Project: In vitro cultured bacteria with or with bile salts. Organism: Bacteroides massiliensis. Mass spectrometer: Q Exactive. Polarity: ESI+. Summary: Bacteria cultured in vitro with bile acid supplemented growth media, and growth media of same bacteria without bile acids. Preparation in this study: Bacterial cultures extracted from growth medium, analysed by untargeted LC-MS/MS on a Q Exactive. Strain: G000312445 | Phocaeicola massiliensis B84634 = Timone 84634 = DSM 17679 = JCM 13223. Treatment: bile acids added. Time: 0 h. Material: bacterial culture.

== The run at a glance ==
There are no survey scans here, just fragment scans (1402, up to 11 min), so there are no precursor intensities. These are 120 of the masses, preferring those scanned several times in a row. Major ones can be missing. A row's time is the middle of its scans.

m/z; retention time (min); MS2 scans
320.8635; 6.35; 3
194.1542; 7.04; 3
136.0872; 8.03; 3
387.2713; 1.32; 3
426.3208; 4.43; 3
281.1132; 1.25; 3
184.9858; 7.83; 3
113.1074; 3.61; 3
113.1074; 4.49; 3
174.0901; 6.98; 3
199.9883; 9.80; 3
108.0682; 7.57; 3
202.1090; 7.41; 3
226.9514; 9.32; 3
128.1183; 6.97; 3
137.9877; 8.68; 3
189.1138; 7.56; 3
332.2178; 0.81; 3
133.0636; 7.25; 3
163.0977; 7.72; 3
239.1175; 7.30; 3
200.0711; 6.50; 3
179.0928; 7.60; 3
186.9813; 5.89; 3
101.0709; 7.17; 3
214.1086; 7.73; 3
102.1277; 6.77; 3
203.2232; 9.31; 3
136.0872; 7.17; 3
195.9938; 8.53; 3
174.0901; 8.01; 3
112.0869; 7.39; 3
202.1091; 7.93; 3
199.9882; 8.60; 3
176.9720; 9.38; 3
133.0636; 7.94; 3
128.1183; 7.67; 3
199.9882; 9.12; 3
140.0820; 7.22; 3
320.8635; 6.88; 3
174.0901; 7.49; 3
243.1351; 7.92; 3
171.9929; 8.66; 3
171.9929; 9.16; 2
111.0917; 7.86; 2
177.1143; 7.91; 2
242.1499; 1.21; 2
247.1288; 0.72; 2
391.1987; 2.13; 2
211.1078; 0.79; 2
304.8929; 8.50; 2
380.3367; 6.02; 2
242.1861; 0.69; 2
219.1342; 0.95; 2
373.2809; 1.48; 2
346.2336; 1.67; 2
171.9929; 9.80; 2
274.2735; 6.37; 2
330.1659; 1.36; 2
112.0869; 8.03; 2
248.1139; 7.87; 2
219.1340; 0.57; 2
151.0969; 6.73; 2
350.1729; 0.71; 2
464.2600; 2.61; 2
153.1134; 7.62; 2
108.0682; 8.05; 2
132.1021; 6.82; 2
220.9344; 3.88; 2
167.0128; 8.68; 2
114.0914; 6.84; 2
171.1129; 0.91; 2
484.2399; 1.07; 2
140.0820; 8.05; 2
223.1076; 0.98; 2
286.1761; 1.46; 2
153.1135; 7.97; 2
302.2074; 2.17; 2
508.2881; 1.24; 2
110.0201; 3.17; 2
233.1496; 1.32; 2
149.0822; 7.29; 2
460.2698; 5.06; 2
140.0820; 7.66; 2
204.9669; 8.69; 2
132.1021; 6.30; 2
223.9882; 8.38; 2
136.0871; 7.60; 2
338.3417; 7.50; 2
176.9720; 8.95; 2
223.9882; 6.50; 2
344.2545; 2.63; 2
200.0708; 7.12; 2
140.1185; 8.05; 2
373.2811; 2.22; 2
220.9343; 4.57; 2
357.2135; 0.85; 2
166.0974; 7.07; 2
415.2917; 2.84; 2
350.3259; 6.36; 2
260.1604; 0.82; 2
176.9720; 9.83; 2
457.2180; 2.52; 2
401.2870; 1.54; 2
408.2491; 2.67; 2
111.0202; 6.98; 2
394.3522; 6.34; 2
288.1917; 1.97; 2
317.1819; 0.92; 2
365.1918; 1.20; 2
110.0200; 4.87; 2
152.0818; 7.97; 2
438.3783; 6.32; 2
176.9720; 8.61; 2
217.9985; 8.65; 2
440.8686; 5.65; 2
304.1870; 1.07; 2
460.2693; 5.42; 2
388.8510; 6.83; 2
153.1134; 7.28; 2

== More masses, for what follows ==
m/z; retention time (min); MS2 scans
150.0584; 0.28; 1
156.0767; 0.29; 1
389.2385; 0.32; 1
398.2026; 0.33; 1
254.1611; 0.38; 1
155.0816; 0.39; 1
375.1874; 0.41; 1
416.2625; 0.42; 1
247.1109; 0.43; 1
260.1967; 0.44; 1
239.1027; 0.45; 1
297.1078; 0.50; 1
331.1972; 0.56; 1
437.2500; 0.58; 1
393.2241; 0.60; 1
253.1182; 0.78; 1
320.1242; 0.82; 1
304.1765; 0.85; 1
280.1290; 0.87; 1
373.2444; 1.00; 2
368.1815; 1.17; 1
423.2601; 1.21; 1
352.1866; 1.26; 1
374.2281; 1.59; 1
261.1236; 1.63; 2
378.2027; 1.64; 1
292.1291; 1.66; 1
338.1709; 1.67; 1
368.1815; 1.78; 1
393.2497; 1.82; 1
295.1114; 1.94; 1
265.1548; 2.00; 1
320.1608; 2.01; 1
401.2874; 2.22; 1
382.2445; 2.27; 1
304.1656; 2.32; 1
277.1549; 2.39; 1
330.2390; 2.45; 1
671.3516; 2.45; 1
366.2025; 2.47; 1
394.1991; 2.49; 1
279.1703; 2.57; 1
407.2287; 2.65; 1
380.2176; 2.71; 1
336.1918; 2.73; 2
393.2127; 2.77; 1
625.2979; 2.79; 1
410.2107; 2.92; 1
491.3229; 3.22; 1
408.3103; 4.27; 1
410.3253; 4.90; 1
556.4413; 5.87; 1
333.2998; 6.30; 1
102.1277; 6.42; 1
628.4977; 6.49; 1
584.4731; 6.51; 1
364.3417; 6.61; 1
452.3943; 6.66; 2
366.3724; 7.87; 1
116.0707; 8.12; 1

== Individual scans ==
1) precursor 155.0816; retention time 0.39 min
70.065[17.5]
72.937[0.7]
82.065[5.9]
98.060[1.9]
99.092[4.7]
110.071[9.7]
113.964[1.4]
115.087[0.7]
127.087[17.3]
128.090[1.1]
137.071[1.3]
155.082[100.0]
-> [M+H]+ of C7H10N2O2; probably Cyclo-prolylglycine, O=C1NCC(=O)N2CCCC12 or a near isomer. Confidence 0.86. Likely class: Carboxylic acids and derivatives.
Peak formulas, by exact mass: 155.082 = precursor; 137.071 = C7H9N2O+ loss of H2O; 127.087 = C6H11N2O+ loss of CO; 99.092 = C5H11N2+ loss of C2O2; 98.060 = C5H8NO+ loss of C2H3NO; 82.065 = C5H8N+ loss of C2H3NO2; 70.065 = C4H8N+ loss of C3H3NO2

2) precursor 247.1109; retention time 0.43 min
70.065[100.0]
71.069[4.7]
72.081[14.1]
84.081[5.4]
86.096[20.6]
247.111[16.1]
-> [M+H]+ of C10H18N2O3S; probably Prolyl-Methionine, CSCCC(NC(=O)C1CCCN1)C(=O)O or a near isomer. Confidence 0.74. Likely class: Carboxylic acids and derivatives.
Peak formulas, by exact mass: 247.111 = precursor; 86.096 = C5H12N+; 84.081 = C5H10N+; 72.081 = C4H10N+; 70.065 = C4H8N+

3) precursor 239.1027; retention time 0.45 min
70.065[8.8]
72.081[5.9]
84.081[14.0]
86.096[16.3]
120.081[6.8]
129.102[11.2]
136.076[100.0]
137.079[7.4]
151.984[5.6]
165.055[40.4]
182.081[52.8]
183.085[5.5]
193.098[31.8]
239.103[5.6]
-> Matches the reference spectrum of Gly-Tyr. Formula C11H14N2O4, ion [M+H]+, structure NCC(=O)NC(Cc1ccc(O)cc1)C(=O)O. Class: Organic acids and derivatives > Carboxylic acids and derivatives.
Peak formulas, by exact mass: 239.103 = precursor; 193.098 = C10H13N2O2+ loss of CH2O2; 182.081 = C9H12NO3+ (*NC(Cc1ccc(O)cc1)C(=O)O); 165.055 = C9H9O3+ (*C(Cc1ccc(O)cc1)C(=O)O); 136.076 = C8H10NO+ tyrosine immonium; 120.081 = C8H10N+ phenylalanine immonium; 86.096 = C5H12N+; 84.081 = C5H10N+; 72.081 = C4H10N+; 70.065 = C4H8N+

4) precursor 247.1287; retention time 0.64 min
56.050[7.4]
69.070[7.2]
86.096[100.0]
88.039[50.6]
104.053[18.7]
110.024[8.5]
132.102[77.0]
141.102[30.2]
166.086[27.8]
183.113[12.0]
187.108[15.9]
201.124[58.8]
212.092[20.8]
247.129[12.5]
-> Level 2: aspartylleucine | C10H18N2O5 | [M+H]+ | CC(C)CC(NC(=O)C(N)CC(=O)O)C(=O)O Stereochemistry is not determined. Belongs to Organic acids and derivatives > Carboxylic acids and derivatives.
Peak formulas, by exact mass: 247.129 = precursor; 212.092 = C10H14NO4+ loss of H2O + NH3; 201.124 = C9H17N2O3+ loss of CH2O2; 187.108 = C8H15N2O3+ loss of C2H4O2; 183.113 = C9H15N2O2+ loss of CH2O2 + H2O; 166.086 = C9H12NO2+; 141.102 = C7H13N2O+; 132.102 = C6H14NO2+; 110.024 = C5H4NO2+; 88.039 = C3H6NO2+; 86.096 = C5H12N+; 69.070 = C5H9+; 56.050 = C3H6N+

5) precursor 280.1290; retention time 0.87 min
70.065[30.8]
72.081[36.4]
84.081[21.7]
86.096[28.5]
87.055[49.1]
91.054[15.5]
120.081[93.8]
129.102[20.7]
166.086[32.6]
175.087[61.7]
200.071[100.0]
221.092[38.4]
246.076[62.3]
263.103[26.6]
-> C13H17N3O4, seen as [M+H]+. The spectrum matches asparaginyl-phenylalanine, NC(=O)CC(N)C(=O)NC(Cc1ccccc1)C(=O)O (MSI level 2). Belongs to Carboxylic acids and derivatives.
Peak formulas, by exact mass: 263.103 = C13H15N2O4+ loss of NH3; 221.092 = C11H13N2O3+ (*C(N)C(=O)NC(Cc1ccccc1)C(=O)O); 200.071 = C12H10NO2+; 175.087 = C10H11N2O+; 166.086 = C9H12NO2+ (*NC(Cc1ccccc1)C(=O)O); 120.081 = C8H10N+ phenylalanine immonium; 91.054 = C7H7+ benzyl/tropylium; 87.055 = C3H7N2O+; 86.096 = C5H12N+; 84.081 = C5H10N+; 72.081 = C4H10N+; 70.065 = C4H8N+

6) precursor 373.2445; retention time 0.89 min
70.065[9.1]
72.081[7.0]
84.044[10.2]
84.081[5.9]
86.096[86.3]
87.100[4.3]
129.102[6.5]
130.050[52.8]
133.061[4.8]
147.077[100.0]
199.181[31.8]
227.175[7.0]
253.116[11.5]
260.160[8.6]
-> [M+H]+ of C17H32N4O5; a weak lead is Ile-Ile-Gln, CCC(C)C(N)C(=O)NC(C(=O)NC(CCC(N)=O)C(=O)O)C(C)CC or something close to it. Confidence 0.52.
Structure candidates for C17H32N4O5 [M+H]+, most likely first: Ile-Ile-Gln, CCC(C)C(N)C(=O)NC(C(=O)NC(CCC(N)=O)C(=O)O)C(C)CC, p=12%; Ile-Leu-Gln, CCC(C)C(N)C(=O)NC(CC(C)C)C(=O)NC(CCC(N)=O)C(=O)O, p=4%; Leu-Leu-Gln, CC(C)CC(N)C(=O)NC(CC(C)C)C(=O)NC(CCC(N)=O)C(=O)O, p=3%; not listed, p=81%
Peak formulas, by exact mass: 260.160 = C11H22N3O4+; 227.175 = C12H23N2O2+; 199.181 = C11H23N2O+; 147.077 = C5H11N2O3+; 133.061 = C4H9N2O3+; 130.050 = C5H8NO3+; 129.102 = C6H13N2O+; 86.096 = C5H12N+; 84.081 = C5H10N+; 84.044 = C4H6NO+; 72.081 = C4H10N+; 70.065 = C4H8N+

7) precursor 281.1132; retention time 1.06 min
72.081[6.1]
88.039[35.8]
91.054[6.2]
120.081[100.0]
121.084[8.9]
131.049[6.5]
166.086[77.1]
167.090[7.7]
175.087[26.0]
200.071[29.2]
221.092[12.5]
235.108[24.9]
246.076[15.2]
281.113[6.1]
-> Asp-Phe, C13H16N2O5, [M+H]+, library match (level 2). SMILES NC(CC(=O)O)C(=O)NC(Cc1ccccc1)C(=O)O. (Carboxylic acids and derivatives).
Peak formulas, by exact mass: 281.113 = precursor; 246.076 = C13H12NO4+ loss of H2O + NH3; 235.108 = C12H15N2O3+ loss of CH2O2; 221.092 = C11H13N2O3+ (*C(N)C(=O)NC(Cc1ccccc1)C(=O)O); 200.071 = C12H10NO2+; 175.087 = C10H11N2O+; 166.086 = C9H12NO2+ (*NC(Cc1ccccc1)C(=O)O); 131.049 = C9H7O+; 120.081 = C8H10N+ phenylalanine immonium; 91.054 = C7H7+ benzyl/tropylium; 88.039 = C3H6NO2+

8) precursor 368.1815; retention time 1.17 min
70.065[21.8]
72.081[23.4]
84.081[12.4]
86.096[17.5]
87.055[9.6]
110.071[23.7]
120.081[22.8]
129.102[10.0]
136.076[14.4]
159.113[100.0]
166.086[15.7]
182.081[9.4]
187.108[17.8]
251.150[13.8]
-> [M+H]+ of C17H25N3O6; a weak lead is Ser-Val-Tyr, CC(C)C(NC(=O)C(N)CO)C(=O)NC(Cc1ccc(O)cc1)C(=O)O or something close to it. Confidence 0.52.
Structure candidates for C17H25N3O6 [M+H]+, most likely first: Ser-Val-Tyr, CC(C)C(NC(=O)C(N)CO)C(=O)NC(Cc1ccc(O)cc1)C(=O)O, p=28%; Val-Ser-Tyr, CC(C)C(N)C(=O)NC(CO)C(=O)NC(Cc1ccc(O)cc1)C(=O)O, p=5%; not listed, p=67%
Peak formulas, by exact mass: 251.150 = C11H23O6+; 187.108 = C8H15N2O3+; 182.081 = C9H12NO3+; 166.086 = C9H12NO2+; 159.113 = C7H15N2O2+; 136.076 = C8H10NO+; 129.102 = C6H13N2O+; 120.081 = C8H10N+; 110.071 = C5H8N3+; 87.055 = C3H7N2O+; 86.096 = C5H12N+; 84.081 = C5H10N+; 72.081 = C4H10N+; 70.065 = C4H8N+

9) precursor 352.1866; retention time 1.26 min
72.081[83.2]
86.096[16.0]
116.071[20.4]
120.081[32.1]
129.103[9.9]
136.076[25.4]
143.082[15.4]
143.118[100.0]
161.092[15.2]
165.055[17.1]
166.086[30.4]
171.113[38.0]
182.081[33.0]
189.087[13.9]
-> [M+H]+ of C17H25N3O5; a weak lead is Ala-Val-Tyr, CC(N)C(=O)NC(C(=O)NC(Cc1ccc(O)cc1)C(=O)O)C(C)C or something close to it. Confidence 0.50. Likely class: Polypeptides.
Peak formulas, by exact mass: 189.087 = C7H13N2O4+; 182.081 = C9H12NO3+; 171.113 = C8H15N2O2+; 166.086 = C9H12NO2+; 165.055 = C9H9O3+; 161.092 = C6H13N2O3+; 143.118 = C7H15N2O+; 143.082 = C6H11N2O2+; 136.076 = C8H10NO+; 129.103 = C6H13N2O+; 120.081 = C8H10N+; 116.071 = C5H10NO2+; 86.096 = C5H12N+; 72.081 = C4H10N+

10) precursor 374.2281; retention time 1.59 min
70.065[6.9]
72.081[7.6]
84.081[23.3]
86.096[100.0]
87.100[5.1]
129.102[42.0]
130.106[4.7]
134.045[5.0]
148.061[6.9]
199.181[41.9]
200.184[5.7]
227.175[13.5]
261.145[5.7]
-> [M+H]+ of C17H31N3O6; a weak lead is Ile-Ile-Glu, CCC(C)C(N)C(=O)NC(C(=O)NC(CCC(=O)O)C(=O)O)C(C)CC or something close to it. Confidence 0.51.
Structure candidates for C17H31N3O6 [M+H]+, most likely first: Ile-Ile-Glu, CCC(C)C(N)C(=O)NC(C(=O)NC(CCC(=O)O)C(=O)O)C(C)CC, p=16%; Leu-Leu-Glu, CC(C)CC(N)C(=O)NC(CC(C)C)C(=O)NC(CCC(=O)O)C(=O)O, p=10%; Ile-Leu-Glu, CCC(C)C(N)C(=O)NC(CC(C)C)C(=O)NC(CCC(=O)O)C(=O)O, p=7%; Leu-Ile-Glu, CCC(C)C(NC(=O)C(N)CC(C)C)C(=O)NC(CCC(=O)O)C(=O)O, p=5%; not listed, p=62%
Peak formulas, by exact mass: 261.145 = C11H21N2O5+; 227.175 = C12H23N2O2+; 199.181 = C11H23N2O+; 148.061 = C5H10NO4+; 134.045 = C4H8NO4+; 129.102 = C6H13N2O+; 86.096 = C5H12N+; 84.081 = C5H10N+; 72.081 = C4H10N+; 70.065 = C4H8N+

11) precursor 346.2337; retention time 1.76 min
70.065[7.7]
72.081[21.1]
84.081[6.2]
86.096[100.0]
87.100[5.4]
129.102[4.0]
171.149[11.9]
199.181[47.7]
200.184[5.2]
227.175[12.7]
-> [M+H]+ of C16H31N3O5; a weak lead is Leu-Leu-Thr, CC(C)CC(N)C(=O)NC(CC(C)C)C(=O)NC(C(=O)O)C(C)O or something close to it. Confidence 0.51. Likely class: Polypeptides.
Peak formulas, by exact mass: 227.175 = C12H23N2O2+; 199.181 = C11H23N2O+; 171.149 = C9H19N2O+; 129.102 = C6H13N2O+; 86.096 = C5H12N+; 84.081 = C5H10N+; 72.081 = C4H10N+; 70.065 = C4H8N+

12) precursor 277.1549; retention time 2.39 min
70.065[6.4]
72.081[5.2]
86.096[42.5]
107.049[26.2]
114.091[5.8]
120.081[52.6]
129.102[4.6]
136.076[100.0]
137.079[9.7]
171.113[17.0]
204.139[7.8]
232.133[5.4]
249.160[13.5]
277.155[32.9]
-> Level 3: C15H20N2O3 | [M+H]+ | Cyclo(Tyr-Leu) or isomer | N1C(=O)C(CC(C)C)NC(=O)C1Cc1ccc(O)cc1. Belongs to Organic acids and derivatives > Carboxylic acids and derivatives.
Peak formulas, by exact mass: 277.155 = precursor; 249.160 = C14H21N2O2+ loss of CO; 232.133 = C14H18NO2+ loss of CH3NO; 204.139 = C13H18NO+ loss of C2H3NO2; 171.113 = C8H15N2O2+; 136.076 = C8H10NO+; 114.091 = C6H12NO+; 107.049 = C7H7O+; 86.096 = C5H12N+

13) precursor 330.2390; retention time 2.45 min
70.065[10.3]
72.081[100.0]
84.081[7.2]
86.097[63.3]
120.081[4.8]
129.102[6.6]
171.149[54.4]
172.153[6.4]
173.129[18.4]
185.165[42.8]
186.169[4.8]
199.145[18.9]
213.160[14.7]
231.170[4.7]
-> [M+H]+ of C16H31N3O4; a weak lead is Val-Val-Ile, CCC(C)C(NC(=O)C(NC(=O)C(N)C(C)C)C(C)C)C(=O)O or something close to it. Confidence 0.52. Likely class: Polypeptides.
Structure candidates for C16H31N3O4 [M+H]+, most likely first: Val-Val-Ile, CCC(C)C(NC(=O)C(NC(=O)C(N)C(C)C)C(C)C)C(=O)O, p=21%; Val-Ile-Val, CCC(C)C(NC(=O)C(N)C(C)C)C(=O)NC(C(=O)O)C(C)C, p=13%; not listed, p=66%
Peak formulas, by exact mass: 231.170 = C11H23N2O3+ loss of C5H9NO; 213.160 = C11H21N2O2+; 199.145 = C10H19N2O2+; 185.165 = C10H21N2O+; 173.129 = C8H17N2O2+; 171.149 = C9H19N2O+; 129.102 = C6H13N2O+; 120.081 = C8H10N+; 86.097 = C5H12N+; 84.081 = C5H10N+; 72.081 = C4H10N+; 70.065 = C4H8N+

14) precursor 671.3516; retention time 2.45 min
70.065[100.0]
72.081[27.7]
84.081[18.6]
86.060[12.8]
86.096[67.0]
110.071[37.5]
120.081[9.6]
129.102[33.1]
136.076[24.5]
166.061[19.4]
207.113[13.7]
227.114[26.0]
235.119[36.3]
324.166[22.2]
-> [M+H]+ of C32H46N8O8; a weak lead is Tyr-Ala-Leu-Pro-His-Ala, CC(C)CC(NC(=O)C(C)NC(=O)C(N)Cc1ccc(O)cc1)C(=O)N1CCCC1C(=O)NC(Cc1cnc[nH]1)C(=O)NC(C)C(=O)O or something close to it. Confidence 0.51. Likely class: Polypeptides.
Structure candidates for C32H46N8O8 [M+H]+, most likely first: Tyr-Ala-Leu-Pro-His-Ala, CC(C)CC(NC(=O)C(C)NC(=O)C(N)Cc1ccc(O)cc1)C(=O)N1CCCC1C(=O)NC(Cc1cnc[nH]1)C(=O)NC(C)C(=O)O, p=24%; not listed, p=76%
Peak formulas, by exact mass: 235.119 = C11H15N4O2+; 227.114 = C9H15N4O3+; 207.113 = C11H15N2O2+; 166.061 = C7H8N3O2+; 136.076 = C8H10NO+; 129.102 = C6H13N2O+; 120.081 = C8H10N+; 110.071 = C5H8N3+; 86.096 = C5H12N+; 86.060 = C4H8NO+; 84.081 = C5H10N+; 72.081 = C4H10N+; 70.065 = C4H8N+

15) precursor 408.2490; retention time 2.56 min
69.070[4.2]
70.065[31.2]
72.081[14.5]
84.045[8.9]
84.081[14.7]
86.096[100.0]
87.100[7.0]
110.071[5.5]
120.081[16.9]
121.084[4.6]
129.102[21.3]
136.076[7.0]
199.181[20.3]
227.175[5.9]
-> [M+H]+ of C21H33N3O5; a weak lead is Leu-Ile-Tyr, CCC(C)C(NC(=O)C(N)CC(C)C)C(=O)NC(Cc1ccc(O)cc1)C(=O)O or something close to it. Confidence 0.52. Likely class: Polypeptides.
Structure candidates for C21H33N3O5 [M+H]+, most likely first: Leu-Ile-Tyr, CCC(C)C(NC(=O)C(N)CC(C)C)C(=O)NC(Cc1ccc(O)cc1)C(=O)O, p=5%; Leu-Leu-Tyr, CC(C)CC(N)C(=O)NC(CC(C)C)C(=O)NC(Cc1ccc(O)cc1)C(=O)O, p=5%; Ile-Ile-Tyr, CCC(C)C(N)C(=O)NC(C(=O)NC(Cc1ccc(O)cc1)C(=O)O)C(C)CC, p=3%; Ile-Leu-Tyr, CCC(C)C(N)C(=O)NC(CC(C)C)C(=O)NC(Cc1ccc(O)cc1)C(=O)O, p=3%; not listed, p=84%
Peak formulas, by exact mass: 227.175 = C12H23N2O2+; 199.181 = C11H23N2O+; 136.076 = C8H10NO+; 129.102 = C6H13N2O+; 120.081 = C8H10N+; 110.071 = C5H8N3+; 86.096 = C5H12N+; 84.081 = C5H10N+; 84.045 = C4H6NO+; 72.081 = C4H10N+; 70.065 = C4H8N+; 69.070 = C5H9+

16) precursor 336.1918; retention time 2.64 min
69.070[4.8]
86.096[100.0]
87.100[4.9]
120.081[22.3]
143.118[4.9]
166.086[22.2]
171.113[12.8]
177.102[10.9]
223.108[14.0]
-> [M+H]+ of C17H25N3O4; a weak lead is Ile-Gly-Phe, CCC(C)C(N)C(=O)NCC(=O)NC(Cc1ccccc1)C(=O)O or something close to it. Confidence 0.61. Likely class: Polypeptides.
Peak formulas, by exact mass: 223.108 = C11H15N2O3+; 177.102 = C10H13N2O+; 171.113 = C8H15N2O2+; 166.086 = C9H12NO2+; 143.118 = C7H15N2O+; 120.081 = C8H10N+; 86.096 = C5H12N+; 69.070 = C5H9+

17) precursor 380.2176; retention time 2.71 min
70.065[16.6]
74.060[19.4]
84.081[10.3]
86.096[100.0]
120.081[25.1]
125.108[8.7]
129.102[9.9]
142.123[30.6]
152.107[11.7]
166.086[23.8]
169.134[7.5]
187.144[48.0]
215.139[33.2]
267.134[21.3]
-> [M+H]+ of C19H29N3O5; a weak lead is Ile-Thr-Phe, CCC(C)C(N)C(=O)NC(C(=O)NC(Cc1ccccc1)C(=O)O)C(C)O or something close to it. Confidence 0.56. Likely class: Polypeptides.
Peak formulas, by exact mass: 267.134 = C13H19N2O4+; 215.139 = C10H19N2O3+; 187.144 = C9H19N2O2+; 169.134 = C9H17N2O+; 166.086 = C9H12NO2+; 152.107 = C9H14NO+; 142.123 = C8H16NO+; 129.102 = C6H13N2O+; 125.108 = C7H13N2+; 120.081 = C8H10N+; 86.096 = C5H12N+; 84.081 = C5H10N+; 74.060 = C3H8NO+; 70.065 = C4H8N+

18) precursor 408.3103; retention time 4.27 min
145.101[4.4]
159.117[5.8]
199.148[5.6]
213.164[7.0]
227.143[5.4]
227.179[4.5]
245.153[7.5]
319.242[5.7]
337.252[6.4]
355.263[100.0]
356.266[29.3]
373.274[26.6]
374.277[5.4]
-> [M+NH4]+ of C24H38O4; a weak lead is 7alpha-hydroxy-3-oxo-5beta-cholan-24-oate, CC(CCC(=O)O)C1CCC2C3C(O)CC4CC(=O)CCC4(C)C3CCC12C or something close to it. Confidence 0.68. Likely class: Steroids and steroid derivatives.
Peak formulas, by exact mass: 373.274 = C24H37O3+ loss of H2O + NH3; 355.263 = C24H35O2+ loss of 2 H2O + NH3; 337.252 = C24H33O+; 319.242 = C24H31+; 213.164 = C16H21+; 199.148 = C15H19+; 159.117 = C12H15+; 145.101 = C11H13+

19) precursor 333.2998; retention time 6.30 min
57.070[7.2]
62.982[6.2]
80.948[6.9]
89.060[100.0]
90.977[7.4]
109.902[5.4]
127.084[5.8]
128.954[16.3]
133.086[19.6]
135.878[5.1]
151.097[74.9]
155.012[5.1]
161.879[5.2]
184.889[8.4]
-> [M+H]+ of C19H40O4; a weak lead is 2-[2-(2-tridecoxyethoxy)ethoxy]ethanol, CCCCCCCCCCCCCOCCOCCOCCO or something close to it. Confidence 0.69. Likely class: Organooxygen compounds.
Peak formulas, by exact mass: 151.097 = C6H15O4+; 57.070 = C4H9+

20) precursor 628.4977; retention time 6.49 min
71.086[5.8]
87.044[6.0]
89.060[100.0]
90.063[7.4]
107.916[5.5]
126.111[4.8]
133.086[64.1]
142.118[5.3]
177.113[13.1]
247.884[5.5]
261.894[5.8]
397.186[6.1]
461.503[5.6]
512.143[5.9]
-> [M+NH4]+ of C32H66O10; a weak lead is CCCCCCCCCCCCCCOCCOCCOCCOCCOCCOCCOCCOCCOCCO or something close to it. Confidence 0.63. Likely class: Organooxygen compounds.
Peak formulas, by exact mass: 177.113 = C8H17O4+; 133.086 = C6H13O3+; 89.060 = C4H9O2+; 87.044 = C4H7O2+; 71.086 = C5H11+

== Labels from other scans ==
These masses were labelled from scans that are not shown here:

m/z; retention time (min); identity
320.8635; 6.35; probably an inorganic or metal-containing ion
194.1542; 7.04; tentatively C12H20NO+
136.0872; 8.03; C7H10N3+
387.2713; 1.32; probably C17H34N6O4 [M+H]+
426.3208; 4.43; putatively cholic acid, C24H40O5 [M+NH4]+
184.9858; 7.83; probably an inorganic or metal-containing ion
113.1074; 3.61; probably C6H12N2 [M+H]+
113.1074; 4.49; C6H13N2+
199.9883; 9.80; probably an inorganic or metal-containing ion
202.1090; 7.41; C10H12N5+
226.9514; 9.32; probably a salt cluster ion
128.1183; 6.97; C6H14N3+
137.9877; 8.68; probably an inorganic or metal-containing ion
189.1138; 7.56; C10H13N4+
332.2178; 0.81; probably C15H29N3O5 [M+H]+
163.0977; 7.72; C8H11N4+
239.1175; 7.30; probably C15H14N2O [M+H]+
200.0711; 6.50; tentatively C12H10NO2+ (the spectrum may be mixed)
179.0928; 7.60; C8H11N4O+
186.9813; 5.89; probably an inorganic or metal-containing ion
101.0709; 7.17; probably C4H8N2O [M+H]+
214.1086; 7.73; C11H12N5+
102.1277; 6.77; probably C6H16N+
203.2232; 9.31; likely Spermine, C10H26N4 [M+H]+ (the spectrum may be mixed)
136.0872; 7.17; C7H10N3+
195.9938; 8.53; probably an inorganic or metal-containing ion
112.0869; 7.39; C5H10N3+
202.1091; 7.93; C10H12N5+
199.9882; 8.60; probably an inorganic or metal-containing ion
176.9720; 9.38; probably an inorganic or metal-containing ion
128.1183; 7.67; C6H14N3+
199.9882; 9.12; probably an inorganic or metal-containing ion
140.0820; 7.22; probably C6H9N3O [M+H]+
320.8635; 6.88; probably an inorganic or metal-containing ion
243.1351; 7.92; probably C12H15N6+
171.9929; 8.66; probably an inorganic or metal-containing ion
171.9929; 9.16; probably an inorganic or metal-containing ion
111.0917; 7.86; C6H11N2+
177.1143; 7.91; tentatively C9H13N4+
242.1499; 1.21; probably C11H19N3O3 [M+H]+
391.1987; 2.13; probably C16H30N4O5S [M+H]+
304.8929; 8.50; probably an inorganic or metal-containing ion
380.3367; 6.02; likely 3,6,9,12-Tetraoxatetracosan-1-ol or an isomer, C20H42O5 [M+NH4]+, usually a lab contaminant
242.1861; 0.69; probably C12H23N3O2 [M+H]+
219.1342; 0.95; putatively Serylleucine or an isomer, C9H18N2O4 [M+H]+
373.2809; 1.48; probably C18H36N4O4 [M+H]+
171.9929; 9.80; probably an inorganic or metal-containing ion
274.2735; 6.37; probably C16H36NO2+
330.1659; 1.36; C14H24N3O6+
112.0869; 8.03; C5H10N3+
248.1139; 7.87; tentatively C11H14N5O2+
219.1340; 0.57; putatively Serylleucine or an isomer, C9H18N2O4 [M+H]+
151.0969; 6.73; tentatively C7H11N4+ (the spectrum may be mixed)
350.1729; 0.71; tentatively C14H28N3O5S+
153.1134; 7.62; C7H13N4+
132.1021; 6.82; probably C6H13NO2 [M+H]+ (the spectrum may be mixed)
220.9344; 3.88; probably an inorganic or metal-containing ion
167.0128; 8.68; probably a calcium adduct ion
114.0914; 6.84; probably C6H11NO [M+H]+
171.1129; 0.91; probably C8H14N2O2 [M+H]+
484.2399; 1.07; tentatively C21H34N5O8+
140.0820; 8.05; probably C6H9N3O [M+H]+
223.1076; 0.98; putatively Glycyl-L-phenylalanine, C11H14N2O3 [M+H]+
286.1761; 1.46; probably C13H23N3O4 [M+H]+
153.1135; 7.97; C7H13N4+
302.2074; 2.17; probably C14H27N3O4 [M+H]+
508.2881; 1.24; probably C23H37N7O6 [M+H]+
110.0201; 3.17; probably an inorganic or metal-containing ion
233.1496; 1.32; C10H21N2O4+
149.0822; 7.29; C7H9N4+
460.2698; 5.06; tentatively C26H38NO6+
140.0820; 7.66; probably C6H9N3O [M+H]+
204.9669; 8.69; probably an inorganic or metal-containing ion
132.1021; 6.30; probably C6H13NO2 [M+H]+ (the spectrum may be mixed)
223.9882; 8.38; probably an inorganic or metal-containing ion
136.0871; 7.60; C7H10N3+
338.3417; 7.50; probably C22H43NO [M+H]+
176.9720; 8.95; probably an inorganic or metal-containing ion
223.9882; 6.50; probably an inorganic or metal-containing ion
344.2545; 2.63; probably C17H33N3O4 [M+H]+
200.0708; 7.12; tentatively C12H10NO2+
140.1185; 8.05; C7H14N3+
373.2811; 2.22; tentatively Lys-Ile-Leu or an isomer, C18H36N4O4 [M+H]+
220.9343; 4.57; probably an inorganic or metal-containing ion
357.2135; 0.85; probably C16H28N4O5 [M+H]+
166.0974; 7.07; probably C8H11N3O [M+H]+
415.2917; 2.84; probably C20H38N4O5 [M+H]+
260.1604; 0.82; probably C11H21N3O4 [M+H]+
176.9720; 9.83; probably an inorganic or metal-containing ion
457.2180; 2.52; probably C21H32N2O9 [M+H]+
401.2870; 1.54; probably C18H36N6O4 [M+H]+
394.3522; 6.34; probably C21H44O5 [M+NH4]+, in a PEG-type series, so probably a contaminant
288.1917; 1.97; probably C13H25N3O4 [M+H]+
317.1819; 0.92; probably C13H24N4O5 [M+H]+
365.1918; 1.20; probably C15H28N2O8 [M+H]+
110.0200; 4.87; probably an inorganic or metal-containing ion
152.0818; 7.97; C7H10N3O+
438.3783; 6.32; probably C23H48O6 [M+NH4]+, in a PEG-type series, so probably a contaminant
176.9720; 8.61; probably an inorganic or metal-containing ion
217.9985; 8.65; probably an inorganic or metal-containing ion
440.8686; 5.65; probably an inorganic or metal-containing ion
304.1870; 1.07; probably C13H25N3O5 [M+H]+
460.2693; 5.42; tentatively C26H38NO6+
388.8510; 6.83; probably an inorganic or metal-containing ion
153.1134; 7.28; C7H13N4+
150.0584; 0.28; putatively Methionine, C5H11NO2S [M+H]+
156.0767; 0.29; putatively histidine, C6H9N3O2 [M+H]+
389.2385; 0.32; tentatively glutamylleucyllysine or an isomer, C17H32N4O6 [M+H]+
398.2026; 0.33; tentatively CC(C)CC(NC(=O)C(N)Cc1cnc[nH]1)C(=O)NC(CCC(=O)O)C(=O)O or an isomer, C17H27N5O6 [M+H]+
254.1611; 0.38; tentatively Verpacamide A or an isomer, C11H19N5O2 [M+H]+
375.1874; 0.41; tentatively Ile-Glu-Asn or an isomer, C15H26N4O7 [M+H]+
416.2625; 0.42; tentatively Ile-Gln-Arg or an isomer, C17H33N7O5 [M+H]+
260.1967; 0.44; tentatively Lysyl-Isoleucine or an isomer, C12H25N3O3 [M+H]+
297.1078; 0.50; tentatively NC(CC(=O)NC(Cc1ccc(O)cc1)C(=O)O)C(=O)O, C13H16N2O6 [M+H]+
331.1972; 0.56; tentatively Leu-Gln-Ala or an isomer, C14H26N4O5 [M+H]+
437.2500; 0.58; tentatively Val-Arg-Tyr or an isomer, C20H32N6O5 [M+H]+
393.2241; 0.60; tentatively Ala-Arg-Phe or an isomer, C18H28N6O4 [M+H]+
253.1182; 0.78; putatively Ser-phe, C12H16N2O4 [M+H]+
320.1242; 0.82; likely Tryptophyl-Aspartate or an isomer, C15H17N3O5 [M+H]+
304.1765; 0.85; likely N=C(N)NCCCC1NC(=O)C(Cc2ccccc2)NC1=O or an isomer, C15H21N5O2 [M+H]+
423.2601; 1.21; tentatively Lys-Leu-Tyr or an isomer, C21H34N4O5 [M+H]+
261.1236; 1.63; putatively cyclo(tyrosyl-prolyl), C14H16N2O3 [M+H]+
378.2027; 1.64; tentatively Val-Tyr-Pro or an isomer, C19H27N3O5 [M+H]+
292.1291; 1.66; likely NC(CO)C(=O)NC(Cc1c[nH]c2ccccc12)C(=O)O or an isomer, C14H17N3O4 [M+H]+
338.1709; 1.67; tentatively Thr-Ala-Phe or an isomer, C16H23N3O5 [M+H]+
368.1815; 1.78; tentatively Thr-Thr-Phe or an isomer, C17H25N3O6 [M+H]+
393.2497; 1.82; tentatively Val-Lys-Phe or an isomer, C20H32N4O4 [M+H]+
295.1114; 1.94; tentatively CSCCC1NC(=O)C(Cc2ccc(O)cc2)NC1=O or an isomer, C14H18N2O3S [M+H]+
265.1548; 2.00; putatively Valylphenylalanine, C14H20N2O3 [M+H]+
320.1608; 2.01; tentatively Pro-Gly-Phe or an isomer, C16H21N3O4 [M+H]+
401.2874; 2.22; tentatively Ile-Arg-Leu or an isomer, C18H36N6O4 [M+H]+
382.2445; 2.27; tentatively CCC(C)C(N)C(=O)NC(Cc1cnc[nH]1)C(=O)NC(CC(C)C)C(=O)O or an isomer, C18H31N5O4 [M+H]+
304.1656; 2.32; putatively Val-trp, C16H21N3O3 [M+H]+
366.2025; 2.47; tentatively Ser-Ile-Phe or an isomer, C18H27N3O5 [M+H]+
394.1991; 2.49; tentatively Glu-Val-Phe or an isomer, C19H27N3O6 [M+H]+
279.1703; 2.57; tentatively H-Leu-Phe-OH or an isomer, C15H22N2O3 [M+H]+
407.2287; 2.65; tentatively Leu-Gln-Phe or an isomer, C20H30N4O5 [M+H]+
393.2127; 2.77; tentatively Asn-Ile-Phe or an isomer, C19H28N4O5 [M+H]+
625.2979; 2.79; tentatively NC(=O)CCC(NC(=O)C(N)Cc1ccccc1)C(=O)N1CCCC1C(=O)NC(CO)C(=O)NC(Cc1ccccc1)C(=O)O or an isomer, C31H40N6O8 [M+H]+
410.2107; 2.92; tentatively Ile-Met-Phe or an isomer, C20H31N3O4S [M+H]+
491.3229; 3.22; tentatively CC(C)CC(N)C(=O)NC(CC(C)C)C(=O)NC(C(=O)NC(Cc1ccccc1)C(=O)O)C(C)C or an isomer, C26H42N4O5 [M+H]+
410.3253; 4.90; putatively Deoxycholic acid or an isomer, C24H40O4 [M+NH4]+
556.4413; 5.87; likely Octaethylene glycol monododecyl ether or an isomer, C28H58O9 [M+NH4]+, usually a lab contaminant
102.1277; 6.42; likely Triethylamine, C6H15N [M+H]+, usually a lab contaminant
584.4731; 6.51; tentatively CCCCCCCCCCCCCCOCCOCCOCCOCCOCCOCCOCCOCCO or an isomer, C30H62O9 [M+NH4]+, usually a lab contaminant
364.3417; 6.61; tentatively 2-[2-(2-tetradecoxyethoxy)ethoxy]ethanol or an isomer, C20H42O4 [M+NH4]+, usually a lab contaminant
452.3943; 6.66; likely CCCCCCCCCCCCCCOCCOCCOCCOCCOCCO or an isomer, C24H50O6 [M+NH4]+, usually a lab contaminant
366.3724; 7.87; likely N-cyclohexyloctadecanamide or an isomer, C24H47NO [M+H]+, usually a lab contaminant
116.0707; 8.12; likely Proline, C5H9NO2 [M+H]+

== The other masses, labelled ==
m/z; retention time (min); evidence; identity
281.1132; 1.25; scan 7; putatively Asp-Phe, C13H16N2O5 [M+H]+
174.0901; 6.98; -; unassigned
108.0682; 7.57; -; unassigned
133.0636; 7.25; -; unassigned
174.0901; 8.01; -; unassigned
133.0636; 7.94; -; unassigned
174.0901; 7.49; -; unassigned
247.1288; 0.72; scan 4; putatively aspartylleucine or an isomer, C10H18N2O5 [M+H]+
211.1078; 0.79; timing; probably [M+H-2H2O]+ of the molecule that gives 247.1288 (putatively aspartylleucine or an isomer)
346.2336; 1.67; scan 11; tentatively Leu-Leu-Thr or an isomer, C16H31N3O5 [M+H]+
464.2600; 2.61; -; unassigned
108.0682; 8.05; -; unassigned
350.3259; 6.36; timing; probably [M+NH4]+ of the molecule that gives 333.2998 (tentatively 2-[2-(2-tridecoxyethoxy)ethoxy]ethanol or an isomer), usually a lab contaminant
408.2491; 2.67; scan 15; tentatively Leu-Ile-Tyr or an isomer, C21H33N3O5 [M+H]+
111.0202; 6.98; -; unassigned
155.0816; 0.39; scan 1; likely Cyclo-prolylglycine or an isomer, C7H10N2O2 [M+H]+
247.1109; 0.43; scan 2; likely Prolyl-Methionine or an isomer, C10H18N2O3S [M+H]+
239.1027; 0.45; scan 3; putatively Gly-Tyr, C11H14N2O4 [M+H]+
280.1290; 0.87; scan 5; putatively asparaginyl-phenylalanine, C13H17N3O4 [M+H]+
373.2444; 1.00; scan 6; tentatively Ile-Ile-Gln or an isomer, C17H32N4O5 [M+H]+
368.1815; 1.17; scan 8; tentatively Ser-Val-Tyr or an isomer, C17H25N3O6 [M+H]+
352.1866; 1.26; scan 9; tentatively Ala-Val-Tyr or an isomer, C17H25N3O5 [M+H]+
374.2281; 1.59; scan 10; tentatively Ile-Ile-Glu or an isomer, C17H31N3O6 [M+H]+
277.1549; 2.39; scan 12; tentatively Cyclo(Tyr-Leu) or an isomer, C15H20N2O3 [M+H]+
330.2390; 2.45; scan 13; tentatively Val-Val-Ile or an isomer, C16H31N3O4 [M+H]+
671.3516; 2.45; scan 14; tentatively Tyr-Ala-Leu-Pro-His-Ala or an isomer, C32H46N8O8 [M+H]+
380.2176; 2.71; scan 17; tentatively Ile-Thr-Phe or an isomer, C19H29N3O5 [M+H]+
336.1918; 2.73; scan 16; tentatively Ile-Gly-Phe or an isomer, C17H25N3O4 [M+H]+
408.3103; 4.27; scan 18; tentatively 7alpha-hydroxy-3-oxo-5beta-cholan-24-oate or an isomer, C24H38O4 [M+NH4]+
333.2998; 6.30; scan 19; tentatively 2-[2-(2-tridecoxyethoxy)ethoxy]ethanol or an isomer, C19H40O4 [M+H]+, usually a lab contaminant
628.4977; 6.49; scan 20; tentatively CCCCCCCCCCCCCCOCCOCCOCCOCCOCCOCCOCCOCCOCCO or an isomer, C32H66O10 [M+NH4]+, usually a lab contaminant

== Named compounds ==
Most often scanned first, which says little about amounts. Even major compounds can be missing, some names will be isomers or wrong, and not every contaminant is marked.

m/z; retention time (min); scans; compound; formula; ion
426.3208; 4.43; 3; putatively cholic acid; C24H40O5; [M+NH4]+
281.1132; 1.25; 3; putatively Asp-Phe; C13H16N2O5; [M+H]+
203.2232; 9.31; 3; likely Spermine (the spectrum may be mixed); C10H26N4; [M+H]+
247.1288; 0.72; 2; putatively aspartylleucine or an isomer; C10H18N2O5; [M+H]+
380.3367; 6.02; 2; likely 3,6,9,12-Tetraoxatetracosan-1-ol or an isomer, usually a lab contaminant; C20H42O5; [M+NH4]+
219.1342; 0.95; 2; putatively Serylleucine or an isomer; C9H18N2O4; [M+H]+
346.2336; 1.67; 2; tentatively Leu-Leu-Thr or an isomer; C16H31N3O5; [M+H]+
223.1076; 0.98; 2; putatively Glycyl-L-phenylalanine; C11H14N2O3; [M+H]+
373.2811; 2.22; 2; tentatively Lys-Ile-Leu or an isomer; C18H36N4O4; [M+H]+
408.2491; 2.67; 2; tentatively Leu-Ile-Tyr or an isomer; C21H33N3O5; [M+H]+
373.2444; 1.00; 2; tentatively Ile-Ile-Gln or an isomer; C17H32N4O5; [M+H]+
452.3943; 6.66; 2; likely CCCCCCCCCCCCCCOCCOCCOCCOCCOCCO or an isomer, usually a lab contaminant; C24H50O6; [M+NH4]+
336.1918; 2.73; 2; tentatively Ile-Gly-Phe or an isomer; C17H25N3O4; [M+H]+
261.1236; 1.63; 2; putatively cyclo(tyrosyl-prolyl); C14H16N2O3; [M+H]+
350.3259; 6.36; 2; tentatively 2-[2-(2-tridecoxyethoxy)ethoxy]ethanol or an isomer, usually a lab contaminant; C19H40O4; probably [M+NH4]+
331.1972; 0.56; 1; tentatively Leu-Gln-Ala or an isomer; C14H26N4O5; [M+H]+
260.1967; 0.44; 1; tentatively Lysyl-Isoleucine or an isomer; C12H25N3O3; [M+H]+
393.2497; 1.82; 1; tentatively Val-Lys-Phe or an isomer; C20H32N4O4; [M+H]+
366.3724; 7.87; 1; likely N-cyclohexyloctadecanamide or an isomer, usually a lab contaminant; C24H47NO; [M+H]+
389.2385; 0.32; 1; tentatively glutamylleucyllysine or an isomer; C17H32N4O6; [M+H]+
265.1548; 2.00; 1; putatively Valylphenylalanine; C14H20N2O3; [M+H]+
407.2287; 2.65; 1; tentatively Leu-Gln-Phe or an isomer; C20H30N4O5; [M+H]+
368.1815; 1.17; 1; tentatively Ser-Val-Tyr or an isomer; C17H25N3O6; [M+H]+
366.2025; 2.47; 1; tentatively Ser-Ile-Phe or an isomer; C18H27N3O5; [M+H]+
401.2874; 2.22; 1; tentatively Ile-Arg-Leu or an isomer; C18H36N6O4; [M+H]+
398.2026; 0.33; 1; tentatively CC(C)CC(NC(=O)C(N)Cc1cnc[nH]1)C(=O)NC(CCC(=O)O)C(=O)O or an isomer; C17H27N5O6; [M+H]+
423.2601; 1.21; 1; tentatively Lys-Leu-Tyr or an isomer; C21H34N4O5; [M+H]+
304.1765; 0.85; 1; likely N=C(N)NCCCC1NC(=O)C(Cc2ccccc2)NC1=O or an isomer; C15H21N5O2; [M+H]+
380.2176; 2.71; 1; tentatively Ile-Thr-Phe or an isomer; C19H29N3O5; [M+H]+
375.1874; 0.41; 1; tentatively Ile-Glu-Asn or an isomer; C15H26N4O7; [M+H]+
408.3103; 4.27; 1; tentatively 7alpha-hydroxy-3-oxo-5beta-cholan-24-oate or an isomer; C24H38O4; [M+NH4]+
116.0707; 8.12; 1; likely Proline; C5H9NO2; [M+H]+
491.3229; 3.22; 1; tentatively CC(C)CC(N)C(=O)NC(CC(C)C)C(=O)NC(C(=O)NC(Cc1ccccc1)C(=O)O)C(C)C or an isomer; C26H42N4O5; [M+H]+
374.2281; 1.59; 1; tentatively Ile-Ile-Glu or an isomer; C17H31N3O6; [M+H]+
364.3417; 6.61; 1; tentatively 2-[2-(2-tetradecoxyethoxy)ethoxy]ethanol or an isomer, usually a lab contaminant; C20H42O4; [M+NH4]+
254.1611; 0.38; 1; tentatively Verpacamide A or an isomer; C11H19N5O2; [M+H]+
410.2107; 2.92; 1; tentatively Ile-Met-Phe or an isomer; C20H31N3O4S; [M+H]+
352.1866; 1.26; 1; tentatively Ala-Val-Tyr or an isomer; C17H25N3O5; [M+H]+
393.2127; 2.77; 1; tentatively Asn-Ile-Phe or an isomer; C19H28N4O5; [M+H]+
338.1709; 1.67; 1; tentatively Thr-Ala-Phe or an isomer; C16H23N3O5; [M+H]+
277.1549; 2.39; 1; tentatively Cyclo(Tyr-Leu) or an isomer; C15H20N2O3; [M+H]+
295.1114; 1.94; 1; tentatively CSCCC1NC(=O)C(Cc2ccc(O)cc2)NC1=O or an isomer; C14H18N2O3S; [M+H]+
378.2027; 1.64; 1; tentatively Val-Tyr-Pro or an isomer; C19H27N3O5; [M+H]+
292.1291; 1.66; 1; likely NC(CO)C(=O)NC(Cc1c[nH]c2ccccc12)C(=O)O or an isomer; C14H17N3O4; [M+H]+
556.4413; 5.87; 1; likely Octaethylene glycol monododecyl ether or an isomer, usually a lab contaminant; C28H58O9; [M+NH4]+
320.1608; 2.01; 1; tentatively Pro-Gly-Phe or an isomer; C16H21N3O4; [M+H]+
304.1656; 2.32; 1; putatively Val-trp; C16H21N3O3; [M+H]+
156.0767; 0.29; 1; putatively histidine; C6H9N3O2; [M+H]+
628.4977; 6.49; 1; tentatively CCCCCCCCCCCCCCOCCOCCOCCOCCOCCOCCOCCOCCOCCO or an isomer, usually a lab contaminant; C32H66O10; [M+NH4]+
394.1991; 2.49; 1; tentatively Glu-Val-Phe or an isomer; C19H27N3O6; [M+H]+
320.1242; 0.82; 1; likely Tryptophyl-Aspartate or an isomer; C15H17N3O5; [M+H]+
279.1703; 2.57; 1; tentatively H-Leu-Phe-OH or an isomer; C15H22N2O3; [M+H]+
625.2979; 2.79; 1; tentatively NC(=O)CCC(NC(=O)C(N)Cc1ccccc1)C(=O)N1CCCC1C(=O)NC(CO)C(=O)NC(Cc1ccccc1)C(=O)O or an isomer; C31H40N6O8; [M+H]+
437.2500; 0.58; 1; tentatively Val-Arg-Tyr or an isomer; C20H32N6O5; [M+H]+
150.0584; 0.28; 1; putatively Methionine; C5H11NO2S; [M+H]+
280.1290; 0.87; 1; putatively asparaginyl-phenylalanine; C13H17N3O4; [M+H]+
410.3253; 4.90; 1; putatively Deoxycholic acid or an isomer; C24H40O4; [M+NH4]+
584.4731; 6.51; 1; tentatively CCCCCCCCCCCCCCOCCOCCOCCOCCOCCOCCOCCOCCO or an isomer, usually a lab contaminant; C30H62O9; [M+NH4]+
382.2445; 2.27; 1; tentatively CCC(C)C(N)C(=O)NC(Cc1cnc[nH]1)C(=O)NC(CC(C)C)C(=O)O or an isomer; C18H31N5O4; [M+H]+
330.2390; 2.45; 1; tentatively Val-Val-Ile or an isomer; C16H31N3O4; [M+H]+
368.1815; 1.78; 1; tentatively Thr-Thr-Phe or an isomer; C17H25N3O6; [M+H]+
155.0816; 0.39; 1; likely Cyclo-prolylglycine or an isomer; C7H10N2O2; [M+H]+
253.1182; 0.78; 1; putatively Ser-phe; C12H16N2O4; [M+H]+
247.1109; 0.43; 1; likely Prolyl-Methionine or an isomer; C10H18N2O3S; [M+H]+
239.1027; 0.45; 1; putatively Gly-Tyr; C11H14N2O4; [M+H]+
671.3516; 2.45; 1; tentatively Tyr-Ala-Leu-Pro-His-Ala or an isomer; C32H46N8O8; [M+H]+
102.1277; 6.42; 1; likely Triethylamine, usually a lab contaminant; C6H15N; [M+H]+
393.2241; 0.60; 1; tentatively Ala-Arg-Phe or an isomer; C18H28N6O4; [M+H]+
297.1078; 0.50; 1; tentatively NC(CC(=O)NC(Cc1ccc(O)cc1)C(=O)O)C(=O)O; C13H16N2O6; [M+H]+
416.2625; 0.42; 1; tentatively Ile-Gln-Arg or an isomer; C17H33N7O5; [M+H]+